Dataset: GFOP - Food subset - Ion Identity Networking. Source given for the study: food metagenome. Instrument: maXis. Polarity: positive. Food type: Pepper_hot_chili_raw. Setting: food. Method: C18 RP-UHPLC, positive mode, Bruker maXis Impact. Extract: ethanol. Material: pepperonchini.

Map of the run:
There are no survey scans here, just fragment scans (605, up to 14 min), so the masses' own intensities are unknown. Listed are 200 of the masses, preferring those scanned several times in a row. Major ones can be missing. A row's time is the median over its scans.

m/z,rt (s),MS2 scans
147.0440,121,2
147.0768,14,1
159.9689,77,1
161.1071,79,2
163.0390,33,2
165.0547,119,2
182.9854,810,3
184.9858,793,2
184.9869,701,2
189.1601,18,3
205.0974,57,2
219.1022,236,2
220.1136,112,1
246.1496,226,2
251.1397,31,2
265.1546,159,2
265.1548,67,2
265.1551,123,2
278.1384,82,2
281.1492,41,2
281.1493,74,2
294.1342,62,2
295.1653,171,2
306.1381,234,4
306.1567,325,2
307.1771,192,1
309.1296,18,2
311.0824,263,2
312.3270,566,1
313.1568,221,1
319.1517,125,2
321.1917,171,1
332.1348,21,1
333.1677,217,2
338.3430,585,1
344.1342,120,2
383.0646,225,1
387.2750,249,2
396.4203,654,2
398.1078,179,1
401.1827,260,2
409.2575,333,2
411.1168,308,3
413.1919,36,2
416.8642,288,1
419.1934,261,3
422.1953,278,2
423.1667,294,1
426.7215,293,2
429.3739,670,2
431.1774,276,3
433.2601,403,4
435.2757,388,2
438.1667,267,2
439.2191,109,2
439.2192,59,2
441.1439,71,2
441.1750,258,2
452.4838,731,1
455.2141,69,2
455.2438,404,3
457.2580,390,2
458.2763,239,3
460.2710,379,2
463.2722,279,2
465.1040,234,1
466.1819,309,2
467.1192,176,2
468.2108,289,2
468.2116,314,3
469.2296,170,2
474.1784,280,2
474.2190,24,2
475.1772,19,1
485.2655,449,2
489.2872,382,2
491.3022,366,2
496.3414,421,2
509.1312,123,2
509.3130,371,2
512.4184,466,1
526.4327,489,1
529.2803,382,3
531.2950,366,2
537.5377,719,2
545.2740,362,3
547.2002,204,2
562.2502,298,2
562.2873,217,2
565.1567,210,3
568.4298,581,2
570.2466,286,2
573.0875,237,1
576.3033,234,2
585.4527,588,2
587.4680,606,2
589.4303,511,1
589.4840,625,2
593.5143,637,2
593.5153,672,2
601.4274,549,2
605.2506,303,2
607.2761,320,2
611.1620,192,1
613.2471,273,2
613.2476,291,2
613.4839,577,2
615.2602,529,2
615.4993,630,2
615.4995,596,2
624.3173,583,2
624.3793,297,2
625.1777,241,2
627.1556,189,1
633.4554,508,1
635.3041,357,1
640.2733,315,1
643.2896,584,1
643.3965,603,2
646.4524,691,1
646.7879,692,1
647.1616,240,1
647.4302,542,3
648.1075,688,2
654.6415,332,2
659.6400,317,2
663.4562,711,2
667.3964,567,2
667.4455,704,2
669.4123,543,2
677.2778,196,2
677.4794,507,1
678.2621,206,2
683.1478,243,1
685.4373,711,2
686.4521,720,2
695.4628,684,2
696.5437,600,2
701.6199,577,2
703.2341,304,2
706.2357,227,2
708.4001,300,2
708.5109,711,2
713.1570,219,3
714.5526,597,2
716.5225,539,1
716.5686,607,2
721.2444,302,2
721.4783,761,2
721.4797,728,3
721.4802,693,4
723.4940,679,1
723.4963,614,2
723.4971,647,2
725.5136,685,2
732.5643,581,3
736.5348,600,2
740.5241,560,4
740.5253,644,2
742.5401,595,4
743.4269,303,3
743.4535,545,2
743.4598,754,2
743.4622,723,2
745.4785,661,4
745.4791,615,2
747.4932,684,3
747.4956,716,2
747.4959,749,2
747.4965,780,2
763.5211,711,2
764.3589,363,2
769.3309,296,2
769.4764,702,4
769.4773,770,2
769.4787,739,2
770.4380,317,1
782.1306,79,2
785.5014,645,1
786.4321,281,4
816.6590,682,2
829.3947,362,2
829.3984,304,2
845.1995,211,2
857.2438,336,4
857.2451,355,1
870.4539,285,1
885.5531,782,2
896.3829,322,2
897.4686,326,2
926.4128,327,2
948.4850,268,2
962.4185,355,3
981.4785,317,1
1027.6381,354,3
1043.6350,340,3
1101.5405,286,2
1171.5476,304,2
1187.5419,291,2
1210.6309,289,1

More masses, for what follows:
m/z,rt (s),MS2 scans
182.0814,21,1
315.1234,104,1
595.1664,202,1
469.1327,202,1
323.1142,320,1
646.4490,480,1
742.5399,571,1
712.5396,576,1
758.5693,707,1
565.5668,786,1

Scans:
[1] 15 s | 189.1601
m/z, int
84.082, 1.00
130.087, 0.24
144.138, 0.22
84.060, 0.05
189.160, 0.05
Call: [M+H]+, C9H20N2O2, C[N+](C)(C)CCCCC(N)C(=O)[O-], Nepsilon,nepsilon,nepsilon-trimethyllysine [level 2]. Belongs to Organic acids and derivatives / Carboxylic acids and derivatives.
Assigned peaks:
- 189.160: C9H21N2O2+ (precursor)
- 144.138: C8H18NO+ (loss of CH3NO)
- 130.087: C6H12NO2+ (loss of C3H9N)
- 84.082: C5H10N+

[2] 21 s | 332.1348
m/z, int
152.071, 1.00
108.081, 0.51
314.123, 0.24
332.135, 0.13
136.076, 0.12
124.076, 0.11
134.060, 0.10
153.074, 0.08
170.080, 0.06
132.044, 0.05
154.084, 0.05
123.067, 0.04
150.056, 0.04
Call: [M+H]+ of C14H21NO8; a weak lead is Pyridoxine + O-Hex, Cc1ncc(COC2OC(CO)C(O)C(O)C2O)c(CO)c1O or something close to it. Likely class: Pyridines and derivatives.
Candidates for C14H21NO8 [M+H]+, with the chance of each:
- Pyridoxine + O-Hex, Cc1ncc(COC2OC(CO)C(O)C(O)C2O)c(CO)c1O: 24%
- Cc1ncc(COCC2OC(O)C(O)C(O)C2O)c(CO)c1O: 6%
- Cc1ncc(COC2(CO)OC(CO)C(O)C2O)c(CO)c1O: 4%
- not listed: 66%
Assigned peaks:
- 332.135: C14H22NO8+ (precursor)
- 314.123: C14H20NO7+ (loss of H2O)
- 170.080: C8H12NO3+
- 152.071: C8H10NO2+
- 136.076: C8H10NO+
- 134.060: C8H8NO+
- 132.044: C8H6NO+
- 124.076: C7H10NO+
- 108.081: C7H10N+

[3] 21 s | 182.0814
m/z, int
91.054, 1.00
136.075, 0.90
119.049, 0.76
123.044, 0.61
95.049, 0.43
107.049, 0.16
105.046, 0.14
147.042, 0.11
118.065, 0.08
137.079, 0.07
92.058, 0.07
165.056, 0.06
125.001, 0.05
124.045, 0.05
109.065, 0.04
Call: [M+H]+ of Tyrosine (C9H11NO3); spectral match. NC(Cc1ccc(O)cc1)C(=O)O. (Organic acids and derivatives / Carboxylic acids and derivatives).
Assigned peaks:
- 136.075: C8H10NO+ tyrosine immonium
- 123.044: C7H7O2+ (loss of C2H5NO)
- 119.049: C8H7O+ (loss of CH5NO2)
- 118.065: C8H8N+ (loss of CH2O2 + H2O)
- 109.065: C7H9O+ from *Cc1ccc(O)cc1
- 107.049: C7H7O+ hydroxybenzyl
- 95.049: C6H7O+ from *c1ccc(O)cc1
- 91.054: C7H7+ benzyl/tropylium

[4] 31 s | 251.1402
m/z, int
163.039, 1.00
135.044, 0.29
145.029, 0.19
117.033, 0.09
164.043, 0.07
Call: [M+H]+ of C13H18N2O3, probably Caffeoyl putrescin, NCCCCNC(=O)C=Cc1ccc(O)c(O)c1. Likely class: Cinnamic acids and derivatives.
Candidates for C13H18N2O3 [M+H]+, with the chance of each:
- Caffeoyl putrescin, NCCCCNC(=O)C=Cc1ccc(O)c(O)c1: 88%
- not listed: 12%
Assigned peaks:
- 163.039: C9H7O3+ caffeoyl acylium
- 135.044: C8H7O2+ from *C=Cc1ccc(O)c(O)c1
- 117.033: C8H5O+

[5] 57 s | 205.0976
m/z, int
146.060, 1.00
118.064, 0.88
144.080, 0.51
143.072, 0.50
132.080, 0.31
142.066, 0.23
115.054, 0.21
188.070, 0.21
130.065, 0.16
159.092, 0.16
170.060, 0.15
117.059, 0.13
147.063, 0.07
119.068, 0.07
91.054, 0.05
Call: Putatively Tryptophan (C11H12N2O2, [M+H]+): C(=O)(O)C(N)Cc1c[nH]c2ccccc12. Belongs to Organoheterocyclic compounds / Indoles and derivatives.
Assigned peaks:
- 188.070: C11H10NO2+ (loss of NH3)
- 170.060: C11H8NO+ (loss of H2O + NH3)
- 159.092: C10H11N2+ tryptophan immonium
- 146.060: C9H8NO+ (loss of C2H5NO)
- 144.080: C10H10N+ (loss of CH3NO2)
- 143.072: C10H9N+•
- 142.066: C10H8N+ (loss of CH5NO2)
- 132.080: C9H10N+ from *Cc1c[nH]c2ccccc12
- 130.065: C9H8N+ indolylmethyl (quinolinium)
- 118.064: C8H8N+ from *c1c[nH]c2ccccc12
- 115.054: C9H7+ (loss of C2H6N2O2)
- 91.054: C7H7+

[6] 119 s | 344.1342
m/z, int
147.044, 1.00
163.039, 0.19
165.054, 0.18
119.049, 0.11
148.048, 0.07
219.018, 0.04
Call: Coumaroyl Hexoside, O=C(C=Cc1ccc(O)cc1)OC1OC(CO)C(O)C(O)C1O or a close isomer (C15H18O8, [M+NH4]+). Likely class: Cinnamic acids and derivatives.
Candidates for C15H18O8 [M+NH4]+, with the chance of each:
- Coumaroyl Hexoside, O=C(C=Cc1ccc(O)cc1)OC1OC(CO)C(O)C(O)C1O: 50%
- O=C(C=Cc1ccccc1O)OC1OC(CO)C(O)C(O)C1O: 5%
- O=C(C=Cc1ccc(O)cc1)OCC1OC(O)C(O)C(O)C1O: 4%
- O=C(O)C=Cc1ccc(OC2OC(CO)C(O)C(O)C2O)cc1: 4%
- not listed: 37%
Assigned peaks:
- 165.054: C9H9O3+
- 163.039: C9H7O3+
- 147.044: C9H7O2+
- 119.049: C8H7O+

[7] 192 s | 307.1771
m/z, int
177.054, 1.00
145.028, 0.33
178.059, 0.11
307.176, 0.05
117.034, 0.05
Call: Level 3: C15H22N4O3 | [M+H]+ | Feruloyl agmatine or isomer | C(CCCN=C(N)N)NC(=O)C=Cc1ccc(O)c(OC)c1. (Cinnamic acids and derivatives).
Assigned peaks:
- 307.176: C15H23N4O3+ (precursor)
- 177.054: C10H9O3+
- 145.028: C9H5O2+
- 117.034: C8H5O+

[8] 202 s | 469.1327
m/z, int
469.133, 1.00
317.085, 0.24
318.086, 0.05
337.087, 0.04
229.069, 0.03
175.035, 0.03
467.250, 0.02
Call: [M+Na]+ of C19H26O12; probably Gaultherin, COC(=O)c1ccccc1OC1OC(COC2OCC(O)C(O)C2O)C(O)C(O)C1O or a near isomer. Likely class: Organooxygen compounds.
Candidates for C19H26O12 [M+Na]+, with the chance of each:
- Gaultherin, COC(=O)c1ccccc1OC1OC(COC2OCC(O)C(O)C2O)C(O)C(O)C1O: 40%
- not listed: 60%
Assigned peaks:
- 469.133: C19H26NaO12+ (precursor)
- 229.069: C8H14NaO6+

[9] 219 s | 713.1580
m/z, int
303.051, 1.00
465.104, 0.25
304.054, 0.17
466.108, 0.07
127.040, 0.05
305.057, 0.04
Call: [M+H]+ of C30H32O20; a weak lead is O=C(O)CC(=O)OCC1OC(Oc2c(-c3ccc(OC4OC(CO)C(O)C(O)C4O)c(O)c3)oc3cc(O)cc(O)c3c2=O)C(O)C(O)C1O or something close to it. Likely class: Flavonoids.
Candidates for C30H32O20 [M+H]+, with the chance of each:
- O=C(O)CC(=O)OCC1OC(Oc2c(-c3ccc(OC4OC(CO)C(O)C(O)C4O)c(O)c3)oc3cc(O)cc(O)c3c2=O)C(O)C(O)C1O: 13%
- not listed: 87%
Assigned peaks:
- 465.104: C21H21O12+
- 303.051: C15H11O7+
- 127.040: C6H7O3+

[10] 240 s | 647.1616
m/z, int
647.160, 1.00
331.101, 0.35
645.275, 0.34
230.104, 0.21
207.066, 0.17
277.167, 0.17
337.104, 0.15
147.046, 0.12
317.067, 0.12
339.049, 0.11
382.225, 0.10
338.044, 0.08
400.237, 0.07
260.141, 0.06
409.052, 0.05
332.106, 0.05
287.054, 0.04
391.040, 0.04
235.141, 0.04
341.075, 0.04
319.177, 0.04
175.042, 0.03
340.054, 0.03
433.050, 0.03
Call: [M+Na]+ of C28H32O16; a weak lead is COc1c(-c2ccc(O)c(O)c2)oc2cc(OC3OC(COC4OC(C)C(O)C(O)C4O)C(O)C(O)C3O)cc(O)c2c1=O or something close to it. Likely class: Flavonoids. This scan alone may not settle the call.
Assigned peaks:
- 647.160: C28H32NaO16+ (precursor)
- 409.052: C19H14NaO9+
- 391.040: C19H12NaO8+
- 337.104: C18H18NaO5+
- 317.067: C16H13O7+
- 260.141: C16H20O3+•
- 207.066: C11H11O4+

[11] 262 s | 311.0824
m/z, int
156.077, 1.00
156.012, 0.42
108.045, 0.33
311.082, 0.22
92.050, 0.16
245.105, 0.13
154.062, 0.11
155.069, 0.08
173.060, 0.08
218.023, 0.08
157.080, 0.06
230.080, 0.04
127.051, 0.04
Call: [M+H]+ of C12H14N4O4S, probably Sulfadimethoxine, COc1cc(NS(=O)(=O)c2ccc(N)cc2)nc(OC)n1. Likely class: Benzene and substituted derivatives.
Candidates for C12H14N4O4S [M+H]+, with the chance of each:
- Sulfadimethoxine, COc1cc(NS(=O)(=O)c2ccc(N)cc2)nc(OC)n1: 79%
- sulphamoprine, COc1cc(OC)nc(NS(=O)(=O)c2ccc(N)cc2)n1: 9%
- Sulfadoxine, COc1ncnc(NS(=O)(=O)c2ccc(N)cc2)c1OC: 5%
- not listed: 7%
Assigned peaks:
- 311.082: C12H15N4O4S+ (precursor)
- 245.105: C12H13N4O2+ (loss of H2O2S)
- 218.023: C6H8N3O4S+ from *S(=O)(=O)Nc1cc(OC)nc(OC)n1
- 156.077: C6H10N3O2+ from *Nc1cc(OC)nc(OC)n1
- 156.012: C6H6NO2S+ from *S(=O)(=O)c1ccc(N)cc1
- 154.062: C6H8N3O2+ from *Nc1cc(OC)nc(OC)n1
- 127.051: C5H7N2O2+
- 108.045: C6H6NO+
- 92.050: C6H6N+ from *c1ccc(N)cc1

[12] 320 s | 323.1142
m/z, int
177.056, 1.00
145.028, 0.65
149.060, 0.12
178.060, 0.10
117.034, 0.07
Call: [M+H-H2O]+ of C16H20O8; a weak lead is COc1cc(C=CC(=O)OC2C(C)OC(O)C(O)C2O)ccc1O or something close to it. Likely class: Cinnamic acids and derivatives.
Candidates for C16H20O8 [M+H-H2O]+, with the chance of each:
- COc1cc(C=CC(=O)OC2C(C)OC(O)C(O)C2O)ccc1O: 40%
- COc1cc(C=CC(=O)OC2C(O)C(C)OC(O)C2O)ccc1O: 6%
- COc1cc(C=CC(=O)OC2C(O)OC(C)C(O)C2O)ccc1O: 6%
- not listed: 48%
Assigned peaks:
- 177.056: C10H9O3+
- 149.060: C9H9O2+
- 145.028: C9H5O2+
- 117.034: C8H5O+

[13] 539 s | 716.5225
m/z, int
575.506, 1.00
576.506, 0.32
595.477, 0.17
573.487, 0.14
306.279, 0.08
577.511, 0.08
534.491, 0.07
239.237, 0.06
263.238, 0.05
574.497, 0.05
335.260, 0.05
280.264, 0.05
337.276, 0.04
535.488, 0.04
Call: Lipid: PE 34:2 (C39H74NO8P, [M+H]+).
Assigned peaks:
- 575.506: C37H67O4+
- 574.497: C33H69NO4P+
- 573.487: C37H65O4+
- 306.279: C20H36NO+
- 280.264: C18H34NO+
- 263.238: C18H31O+
- 239.237: C16H31O+

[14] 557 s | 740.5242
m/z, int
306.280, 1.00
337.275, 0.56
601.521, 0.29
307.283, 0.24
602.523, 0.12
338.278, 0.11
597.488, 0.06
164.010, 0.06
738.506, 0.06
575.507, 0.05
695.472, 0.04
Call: LNAPE 18:2/N-18:2, CCCCCC=CCC=CCCCCCCCC(=O)NCCOP(=O)(O)OCC(O)COC(=O)CCCCCCCC=CCC=CCCCCC or a close isomer (C41H74NO8P, [M+H]+). Likely class: Glycerophospholipids.
Candidates for C41H74NO8P [M+H]+, with the chance of each:
- LNAPE 18:2/N-18:2, CCCCCC=CCC=CCCCCCCCC(=O)NCCOP(=O)(O)OCC(O)COC(=O)CCCCCCCC=CCC=CCCCCC: 47%
- not listed: 53%
Assigned peaks:
- 601.521: C39H69O4+
- 337.275: C21H37O3+
- 306.280: C20H36NO+

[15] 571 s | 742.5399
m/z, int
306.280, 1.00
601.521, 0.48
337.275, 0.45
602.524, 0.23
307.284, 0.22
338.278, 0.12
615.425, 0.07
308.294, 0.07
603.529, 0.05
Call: PE 36:3, C41H76NO8P, [M+H]+; phosphatidylethanolamine by its class-specific fragments.
Assigned peaks:
- 601.521: C39H69O4+
- 337.275: C21H37O3+
- 308.294: C20H38NO+
- 306.280: C20H36NO+

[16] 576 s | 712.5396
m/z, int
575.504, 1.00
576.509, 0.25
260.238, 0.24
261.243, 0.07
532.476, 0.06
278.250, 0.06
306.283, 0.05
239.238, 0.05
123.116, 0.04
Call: Tentatively the lipid HexCer 34:3;O3 (C40H73NO9, [M+H]+).
Assigned peaks:
- 575.504: C37H67O4+
- 260.238: C18H30N+
- 239.238: C16H31O+
- 123.116: C9H15+

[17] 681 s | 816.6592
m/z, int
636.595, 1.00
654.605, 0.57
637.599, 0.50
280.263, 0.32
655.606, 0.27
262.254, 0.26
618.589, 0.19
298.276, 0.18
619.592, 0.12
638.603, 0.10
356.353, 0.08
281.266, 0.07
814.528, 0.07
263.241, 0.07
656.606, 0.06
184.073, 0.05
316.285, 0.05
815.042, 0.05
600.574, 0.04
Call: Tentatively the lipid HexCer 40:1;O4 (C46H89NO10, [M+H]+).
Assigned peaks:
- 654.605: C40H80NO5+
- 636.595: C40H78NO4+
- 356.353: C22H46NO2+
- 316.285: C18H38NO3+
- 280.263: C18H34NO+
- 262.254: C18H32N+

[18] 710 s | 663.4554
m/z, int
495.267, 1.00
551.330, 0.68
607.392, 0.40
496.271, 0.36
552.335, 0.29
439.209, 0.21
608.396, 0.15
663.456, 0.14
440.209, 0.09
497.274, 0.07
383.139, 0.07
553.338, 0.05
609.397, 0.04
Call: Level 2: Tris(2,4-di-tert-butylphenyl)phosphate | C42H63O4P | [M+H]+ | CC(C)(C)c1ccc(OP(=O)(Oc2ccc(C(C)(C)C)cc2C(C)(C)C)Oc2ccc(C(C)(C)C)cc2C(C)(C)C)c(C(C)(C)C)c1. (Organic acids and derivatives > Organic phosphoric acids and derivatives).
Assigned peaks:
- 663.456: C42H64O4P+ (precursor)
- 607.392: C38H56O4P+ (loss of C4H8)
- 551.330: C34H48O4P+
- 495.267: C30H40O4P+
- 383.139: C22H24O4P+

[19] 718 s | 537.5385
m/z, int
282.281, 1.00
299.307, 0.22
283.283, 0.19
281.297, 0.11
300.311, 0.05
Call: [M+H]+ of C34H68N2O2; a weak lead is N-[2-(hexadecanoylamino)ethyl]hexadecanamide, CCCCCCCCCCCCCCCC(=O)NCCNC(=O)CCCCCCCCCCCCCCC or something close to it. Likely class: Fatty Acyls.
Assigned peaks:
- 299.307: C18H39N2O+
- 282.281: C18H36NO+

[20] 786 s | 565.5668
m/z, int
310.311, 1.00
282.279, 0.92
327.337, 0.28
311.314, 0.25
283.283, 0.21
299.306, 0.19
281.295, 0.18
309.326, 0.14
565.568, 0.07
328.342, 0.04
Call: [M+H]+ of C36H72N2O2; probably N-[2-(hexadecanoylamino)ethyl]octadecanamide, CCCCCCCCCCCCCCCCCC(=O)NCCNC(=O)CCCCCCCCCCCCCCC or a near isomer. Likely class: Fatty Acyls.
Assigned peaks:
- 565.568: C36H73N2O2+ (precursor)
- 327.337: C20H43N2O+
- 310.311: C20H40NO+
- 309.326: C20H41N2+
- 299.306: C18H39N2O+
- 282.279: C18H36NO+
- 281.295: C18H37N2+

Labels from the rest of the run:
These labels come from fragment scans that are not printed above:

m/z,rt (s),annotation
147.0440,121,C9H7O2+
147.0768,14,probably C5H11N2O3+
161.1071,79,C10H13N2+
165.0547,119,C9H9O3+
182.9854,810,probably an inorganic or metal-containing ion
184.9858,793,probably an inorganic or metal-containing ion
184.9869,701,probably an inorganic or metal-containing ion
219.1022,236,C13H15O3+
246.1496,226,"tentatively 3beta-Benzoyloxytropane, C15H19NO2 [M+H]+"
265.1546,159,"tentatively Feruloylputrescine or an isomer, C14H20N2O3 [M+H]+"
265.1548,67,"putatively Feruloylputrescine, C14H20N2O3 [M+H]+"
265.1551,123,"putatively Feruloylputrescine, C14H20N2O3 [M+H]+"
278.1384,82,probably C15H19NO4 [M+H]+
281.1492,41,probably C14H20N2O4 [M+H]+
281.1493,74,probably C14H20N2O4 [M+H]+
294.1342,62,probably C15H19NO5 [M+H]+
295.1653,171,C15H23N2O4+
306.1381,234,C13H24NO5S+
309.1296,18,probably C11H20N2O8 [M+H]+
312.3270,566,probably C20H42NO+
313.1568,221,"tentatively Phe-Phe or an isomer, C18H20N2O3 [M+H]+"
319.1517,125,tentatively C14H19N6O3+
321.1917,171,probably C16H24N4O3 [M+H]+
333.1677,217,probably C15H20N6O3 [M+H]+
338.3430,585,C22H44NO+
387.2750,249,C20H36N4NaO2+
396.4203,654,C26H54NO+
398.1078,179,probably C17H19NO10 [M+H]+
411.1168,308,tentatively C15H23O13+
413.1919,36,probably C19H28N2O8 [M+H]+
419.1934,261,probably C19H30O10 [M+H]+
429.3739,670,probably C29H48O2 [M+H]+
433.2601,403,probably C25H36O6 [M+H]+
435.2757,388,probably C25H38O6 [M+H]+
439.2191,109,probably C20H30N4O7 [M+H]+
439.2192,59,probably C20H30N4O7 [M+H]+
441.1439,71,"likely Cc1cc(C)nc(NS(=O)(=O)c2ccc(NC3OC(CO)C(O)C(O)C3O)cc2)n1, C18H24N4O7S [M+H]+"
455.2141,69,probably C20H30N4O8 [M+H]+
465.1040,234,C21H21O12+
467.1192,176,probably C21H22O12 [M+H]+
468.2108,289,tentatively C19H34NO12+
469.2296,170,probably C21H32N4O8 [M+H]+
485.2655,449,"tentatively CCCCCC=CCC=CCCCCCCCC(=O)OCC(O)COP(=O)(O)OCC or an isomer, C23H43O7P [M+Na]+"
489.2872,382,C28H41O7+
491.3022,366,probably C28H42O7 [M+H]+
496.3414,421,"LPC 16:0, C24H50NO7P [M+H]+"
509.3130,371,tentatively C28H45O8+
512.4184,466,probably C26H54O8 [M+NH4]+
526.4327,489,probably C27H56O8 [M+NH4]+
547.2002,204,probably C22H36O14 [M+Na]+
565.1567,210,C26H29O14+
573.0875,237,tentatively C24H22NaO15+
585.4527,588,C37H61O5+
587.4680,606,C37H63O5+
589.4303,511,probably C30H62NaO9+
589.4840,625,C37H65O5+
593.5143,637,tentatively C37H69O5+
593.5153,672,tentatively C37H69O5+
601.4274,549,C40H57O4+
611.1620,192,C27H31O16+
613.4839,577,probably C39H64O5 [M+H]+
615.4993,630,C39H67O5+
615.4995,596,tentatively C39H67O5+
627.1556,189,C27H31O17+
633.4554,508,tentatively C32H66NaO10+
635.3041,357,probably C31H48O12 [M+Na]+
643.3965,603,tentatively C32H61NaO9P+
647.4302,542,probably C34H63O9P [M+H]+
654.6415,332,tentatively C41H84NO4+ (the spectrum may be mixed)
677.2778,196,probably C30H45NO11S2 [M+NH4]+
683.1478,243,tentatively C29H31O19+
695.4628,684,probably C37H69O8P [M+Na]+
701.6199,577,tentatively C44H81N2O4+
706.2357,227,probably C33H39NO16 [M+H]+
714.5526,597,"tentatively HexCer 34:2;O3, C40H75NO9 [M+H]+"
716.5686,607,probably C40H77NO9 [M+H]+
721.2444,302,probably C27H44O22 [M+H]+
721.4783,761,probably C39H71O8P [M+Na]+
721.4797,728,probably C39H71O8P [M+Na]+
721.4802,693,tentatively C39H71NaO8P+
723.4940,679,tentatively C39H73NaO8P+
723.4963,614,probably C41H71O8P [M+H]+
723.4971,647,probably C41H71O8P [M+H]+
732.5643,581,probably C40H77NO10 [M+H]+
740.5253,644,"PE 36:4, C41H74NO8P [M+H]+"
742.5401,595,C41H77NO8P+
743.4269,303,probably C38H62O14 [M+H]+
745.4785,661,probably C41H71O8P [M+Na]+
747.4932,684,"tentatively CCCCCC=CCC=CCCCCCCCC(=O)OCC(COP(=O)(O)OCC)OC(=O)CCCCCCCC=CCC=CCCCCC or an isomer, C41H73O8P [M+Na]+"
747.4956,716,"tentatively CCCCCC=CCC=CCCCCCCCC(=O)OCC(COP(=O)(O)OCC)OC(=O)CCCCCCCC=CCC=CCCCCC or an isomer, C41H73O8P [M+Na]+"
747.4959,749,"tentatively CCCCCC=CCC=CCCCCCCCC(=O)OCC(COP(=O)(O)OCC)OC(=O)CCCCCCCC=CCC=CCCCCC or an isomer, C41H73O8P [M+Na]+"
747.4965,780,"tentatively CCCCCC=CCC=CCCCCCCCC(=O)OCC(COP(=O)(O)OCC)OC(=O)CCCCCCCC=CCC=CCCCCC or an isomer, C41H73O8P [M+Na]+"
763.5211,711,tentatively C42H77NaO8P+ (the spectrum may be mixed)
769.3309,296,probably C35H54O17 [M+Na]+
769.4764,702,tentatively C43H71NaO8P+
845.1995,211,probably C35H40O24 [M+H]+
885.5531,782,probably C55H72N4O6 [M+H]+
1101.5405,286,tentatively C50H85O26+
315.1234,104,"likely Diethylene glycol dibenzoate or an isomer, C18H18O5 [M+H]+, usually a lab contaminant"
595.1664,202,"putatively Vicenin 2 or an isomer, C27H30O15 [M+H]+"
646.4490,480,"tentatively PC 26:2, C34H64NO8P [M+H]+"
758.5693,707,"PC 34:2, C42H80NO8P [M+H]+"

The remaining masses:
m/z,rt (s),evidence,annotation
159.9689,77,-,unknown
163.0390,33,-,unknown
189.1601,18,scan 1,"putatively Nepsilon,nepsilon,nepsilon-trimethyllysine, C9H20N2O2 [M+H]+"
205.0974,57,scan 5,"putatively Tryptophan, C11H12N2O2 [M+H]+"
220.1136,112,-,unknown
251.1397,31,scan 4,"likely Caffeoyl putrescin, C13H18N2O3 [M+H]+"
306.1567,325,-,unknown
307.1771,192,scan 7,"tentatively Feruloyl agmatine or an isomer, C15H22N4O3 [M+H]+"
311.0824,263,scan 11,"likely Sulfadimethoxine, C12H14N4O4S [M+H]+, often an added standard"
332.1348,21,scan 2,"tentatively Pyridoxine + O-Hex or an isomer, C14H21NO8 [M+H]+"
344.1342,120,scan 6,"Coumaroyl Hexoside or an isomer, C15H18O8 [M+NH4]+"
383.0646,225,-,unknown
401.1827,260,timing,probably [M+H-H2O]+ of the molecule that gives 419.1934 (C19H30O10)
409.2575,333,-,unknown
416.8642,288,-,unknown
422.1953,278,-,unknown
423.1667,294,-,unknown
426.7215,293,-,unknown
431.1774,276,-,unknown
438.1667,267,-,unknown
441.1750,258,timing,probably [M+Na]+ of the molecule that gives 419.1934 (C19H30O10)
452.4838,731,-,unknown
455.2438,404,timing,probably [M+Na]+ of the molecule that gives 433.2601 (C25H36O6)
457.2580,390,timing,probably [M+Na]+ of the molecule that gives 435.2757 (C25H38O6)
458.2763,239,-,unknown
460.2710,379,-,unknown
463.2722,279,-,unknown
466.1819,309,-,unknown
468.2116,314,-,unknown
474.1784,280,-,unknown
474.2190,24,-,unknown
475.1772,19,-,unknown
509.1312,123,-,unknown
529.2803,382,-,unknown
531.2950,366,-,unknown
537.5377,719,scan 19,"tentatively N-[2-(hexadecanoylamino)ethyl]hexadecanamide or an isomer, C34H68N2O2 [M+H]+, usually a lab contaminant"
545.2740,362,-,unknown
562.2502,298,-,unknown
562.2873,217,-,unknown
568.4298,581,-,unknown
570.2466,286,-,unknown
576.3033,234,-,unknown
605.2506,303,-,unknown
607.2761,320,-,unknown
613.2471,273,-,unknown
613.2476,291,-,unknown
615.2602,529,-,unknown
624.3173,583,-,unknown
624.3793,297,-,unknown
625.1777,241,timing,probably [M+H]+ of the molecule that gives 647.1616 (C28H32O16)
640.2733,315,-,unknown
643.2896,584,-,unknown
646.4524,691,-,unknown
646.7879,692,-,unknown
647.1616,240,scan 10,"tentatively COc1c(-c2ccc(O)c(O)c2)oc2cc(OC3OC(COC4OC(C)C(O)C(O)C4O)C(O)C(O)C3O)cc(O)c2c1=O or an isomer, C28H32O16 [M+Na]+"
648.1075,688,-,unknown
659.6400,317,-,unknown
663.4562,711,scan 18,"putatively Tris(2,4-di-tert-butylphenyl)phosphate, C42H63O4P [M+H]+, usually a lab contaminant"
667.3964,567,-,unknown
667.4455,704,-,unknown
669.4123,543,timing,probably [M+Na]+ of the molecule that gives 647.4302 (C34H63O9P)
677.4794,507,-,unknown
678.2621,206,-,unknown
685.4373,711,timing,"probably [M+Na]+ of the molecule that gives 663.4562 (putatively Tris(2,4-di-tert-butylphenyl)phosphate), usually a lab contaminant"
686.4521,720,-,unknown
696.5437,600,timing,probably [M+H-H2O]+ of the molecule that gives 714.5526 (tentatively HexCer 34:2;O3)
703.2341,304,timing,probably [M+H-H2O]+ of the molecule that gives 721.2444 (C27H44O22)
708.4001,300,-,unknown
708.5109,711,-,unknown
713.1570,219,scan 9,"tentatively O=C(O)CC(=O)OCC1OC(Oc2c(-c3ccc(OC4OC(CO)C(O)C(O)C4O)c(O)c3)oc3cc(O)cc(O)c3c2=O)C(O)C(O)C1O or an isomer, C30H32O20 [M+H]+"
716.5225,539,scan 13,"PE 34:2, C39H74NO8P [M+H]+"
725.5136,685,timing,probably [M+H]+ of the molecule that gives 747.4932 (C41H73O8P)
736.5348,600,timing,probably [M+Na]+ of the molecule that gives 714.5526 (tentatively HexCer 34:2;O3)
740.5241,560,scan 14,"LNAPE 18:2/N-18:2 or an isomer, C41H74NO8P [M+H]+"
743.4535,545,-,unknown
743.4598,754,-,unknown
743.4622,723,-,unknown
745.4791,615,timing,probably [M+Na]+ of the molecule that gives 723.4963 (C41H71O8P)
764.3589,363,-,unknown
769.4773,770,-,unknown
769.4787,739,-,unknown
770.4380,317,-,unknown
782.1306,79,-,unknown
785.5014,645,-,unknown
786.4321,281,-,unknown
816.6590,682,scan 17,"tentatively HexCer 40:1;O4, C46H89NO10 [M+H]+"
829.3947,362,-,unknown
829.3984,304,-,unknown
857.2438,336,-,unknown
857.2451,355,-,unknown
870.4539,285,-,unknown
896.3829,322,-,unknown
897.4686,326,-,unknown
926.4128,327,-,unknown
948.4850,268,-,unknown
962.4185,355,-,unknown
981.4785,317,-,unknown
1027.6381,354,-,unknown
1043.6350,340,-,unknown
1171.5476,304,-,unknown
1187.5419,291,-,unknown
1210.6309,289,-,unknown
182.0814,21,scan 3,"putatively Tyrosine, C9H11NO3 [M+H]+"
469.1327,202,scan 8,"likely Gaultherin or an isomer, C19H26O12 [M+Na]+"
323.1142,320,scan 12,"tentatively COc1cc(C=CC(=O)OC2C(C)OC(O)C(O)C2O)ccc1O or an isomer, C16H20O8 [M+H-H2O]+"
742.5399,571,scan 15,"PE 36:3, C41H76NO8P [M+H]+"
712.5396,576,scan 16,"tentatively HexCer 34:3;O3, C40H73NO9 [M+H]+"
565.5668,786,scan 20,"likely N-[2-(hexadecanoylamino)ethyl]octadecanamide or an isomer, C36H72N2O2 [M+H]+, usually a lab contaminant"

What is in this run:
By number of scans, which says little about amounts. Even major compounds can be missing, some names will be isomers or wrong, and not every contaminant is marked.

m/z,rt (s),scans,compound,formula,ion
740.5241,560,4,LNAPE 18:2/N-18:2 or an isomer,C41H74NO8P,[M+H]+
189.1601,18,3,"putatively Nepsilon,nepsilon,nepsilon-trimethyllysine",C9H20N2O2,[M+H]+
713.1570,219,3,tentatively O=C(O)CC(=O)OCC1OC(Oc2c(-c3ccc(OC4OC(CO)C(O)C(O)C4O)c(O)c3)oc3cc(O)cc(O)c3c2=O)C(O)C(O)C1O or an isomer,C30H32O20,[M+H]+
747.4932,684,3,tentatively CCCCCC=CCC=CCCCCCCCC(=O)OCC(COP(=O)(O)OCC)OC(=O)CCCCCCCC=CCC=CCCCCC or an isomer,C41H73O8P,[M+Na]+
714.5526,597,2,tentatively HexCer 34:2;O3,C40H75NO9,[M+H]+
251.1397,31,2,likely Caffeoyl putrescin,C13H18N2O3,[M+H]+
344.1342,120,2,Coumaroyl Hexoside or an isomer,C15H18O8,[M+NH4]+
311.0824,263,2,"likely Sulfadimethoxine, often an added standard",C12H14N4O4S,[M+H]+
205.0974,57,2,putatively Tryptophan,C11H12N2O2,[M+H]+
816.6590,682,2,tentatively HexCer 40:1;O4,C46H89NO10,[M+H]+
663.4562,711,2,"putatively Tris(2,4-di-tert-butylphenyl)phosphate, usually a lab contaminant",C42H63O4P,[M+H]+
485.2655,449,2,tentatively CCCCCC=CCC=CCCCCCCCC(=O)OCC(O)COP(=O)(O)OCC or an isomer,C23H43O7P,[M+Na]+
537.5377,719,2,"tentatively N-[2-(hexadecanoylamino)ethyl]hexadecanamide or an isomer, usually a lab contaminant",C34H68N2O2,[M+H]+
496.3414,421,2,LPC 16:0,C24H50NO7P,[M+H]+
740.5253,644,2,PE 36:4,C41H74NO8P,[M+H]+
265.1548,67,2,putatively Feruloylputrescine,C14H20N2O3,[M+H]+
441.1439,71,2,likely Cc1cc(C)nc(NS(=O)(=O)c2ccc(NC3OC(CO)C(O)C(O)C3O)cc2)n1,C18H24N4O7S,[M+H]+
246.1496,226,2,tentatively 3beta-Benzoyloxytropane,C15H19NO2,[M+H]+
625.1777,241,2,tentatively COc1c(-c2ccc(O)c(O)c2)oc2cc(OC3OC(COC4OC(C)C(O)C(O)C4O)C(O)C(O)C3O)cc(O)c2c1=O or an isomer,C28H32O16,probably [M+H]+
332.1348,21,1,tentatively Pyridoxine + O-Hex or an isomer,C14H21NO8,[M+H]+
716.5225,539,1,PE 34:2,C39H74NO8P,[M+H]+
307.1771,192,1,tentatively Feruloyl agmatine or an isomer,C15H22N4O3,[M+H]+
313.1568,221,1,tentatively Phe-Phe or an isomer,C18H20N2O3,[M+H]+
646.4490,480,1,tentatively PC 26:2,C34H64NO8P,[M+H]+
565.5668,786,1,"likely N-[2-(hexadecanoylamino)ethyl]octadecanamide or an isomer, usually a lab contaminant",C36H72N2O2,[M+H]+
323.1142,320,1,tentatively COc1cc(C=CC(=O)OC2C(C)OC(O)C(O)C2O)ccc1O or an isomer,C16H20O8,[M+H-H2O]+
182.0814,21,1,putatively Tyrosine,C9H11NO3,[M+H]+
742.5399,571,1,PE 36:3,C41H76NO8P,[M+H]+
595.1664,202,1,putatively Vicenin 2 or an isomer,C27H30O15,[M+H]+
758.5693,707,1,PC 34:2,C42H80NO8P,[M+H]+
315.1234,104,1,"likely Diethylene glycol dibenzoate or an isomer, usually a lab contaminant",C18H18O5,[M+H]+
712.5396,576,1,tentatively HexCer 34:3;O3,C40H73NO9,[M+H]+
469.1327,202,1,likely Gaultherin or an isomer,C19H26O12,[M+Na]+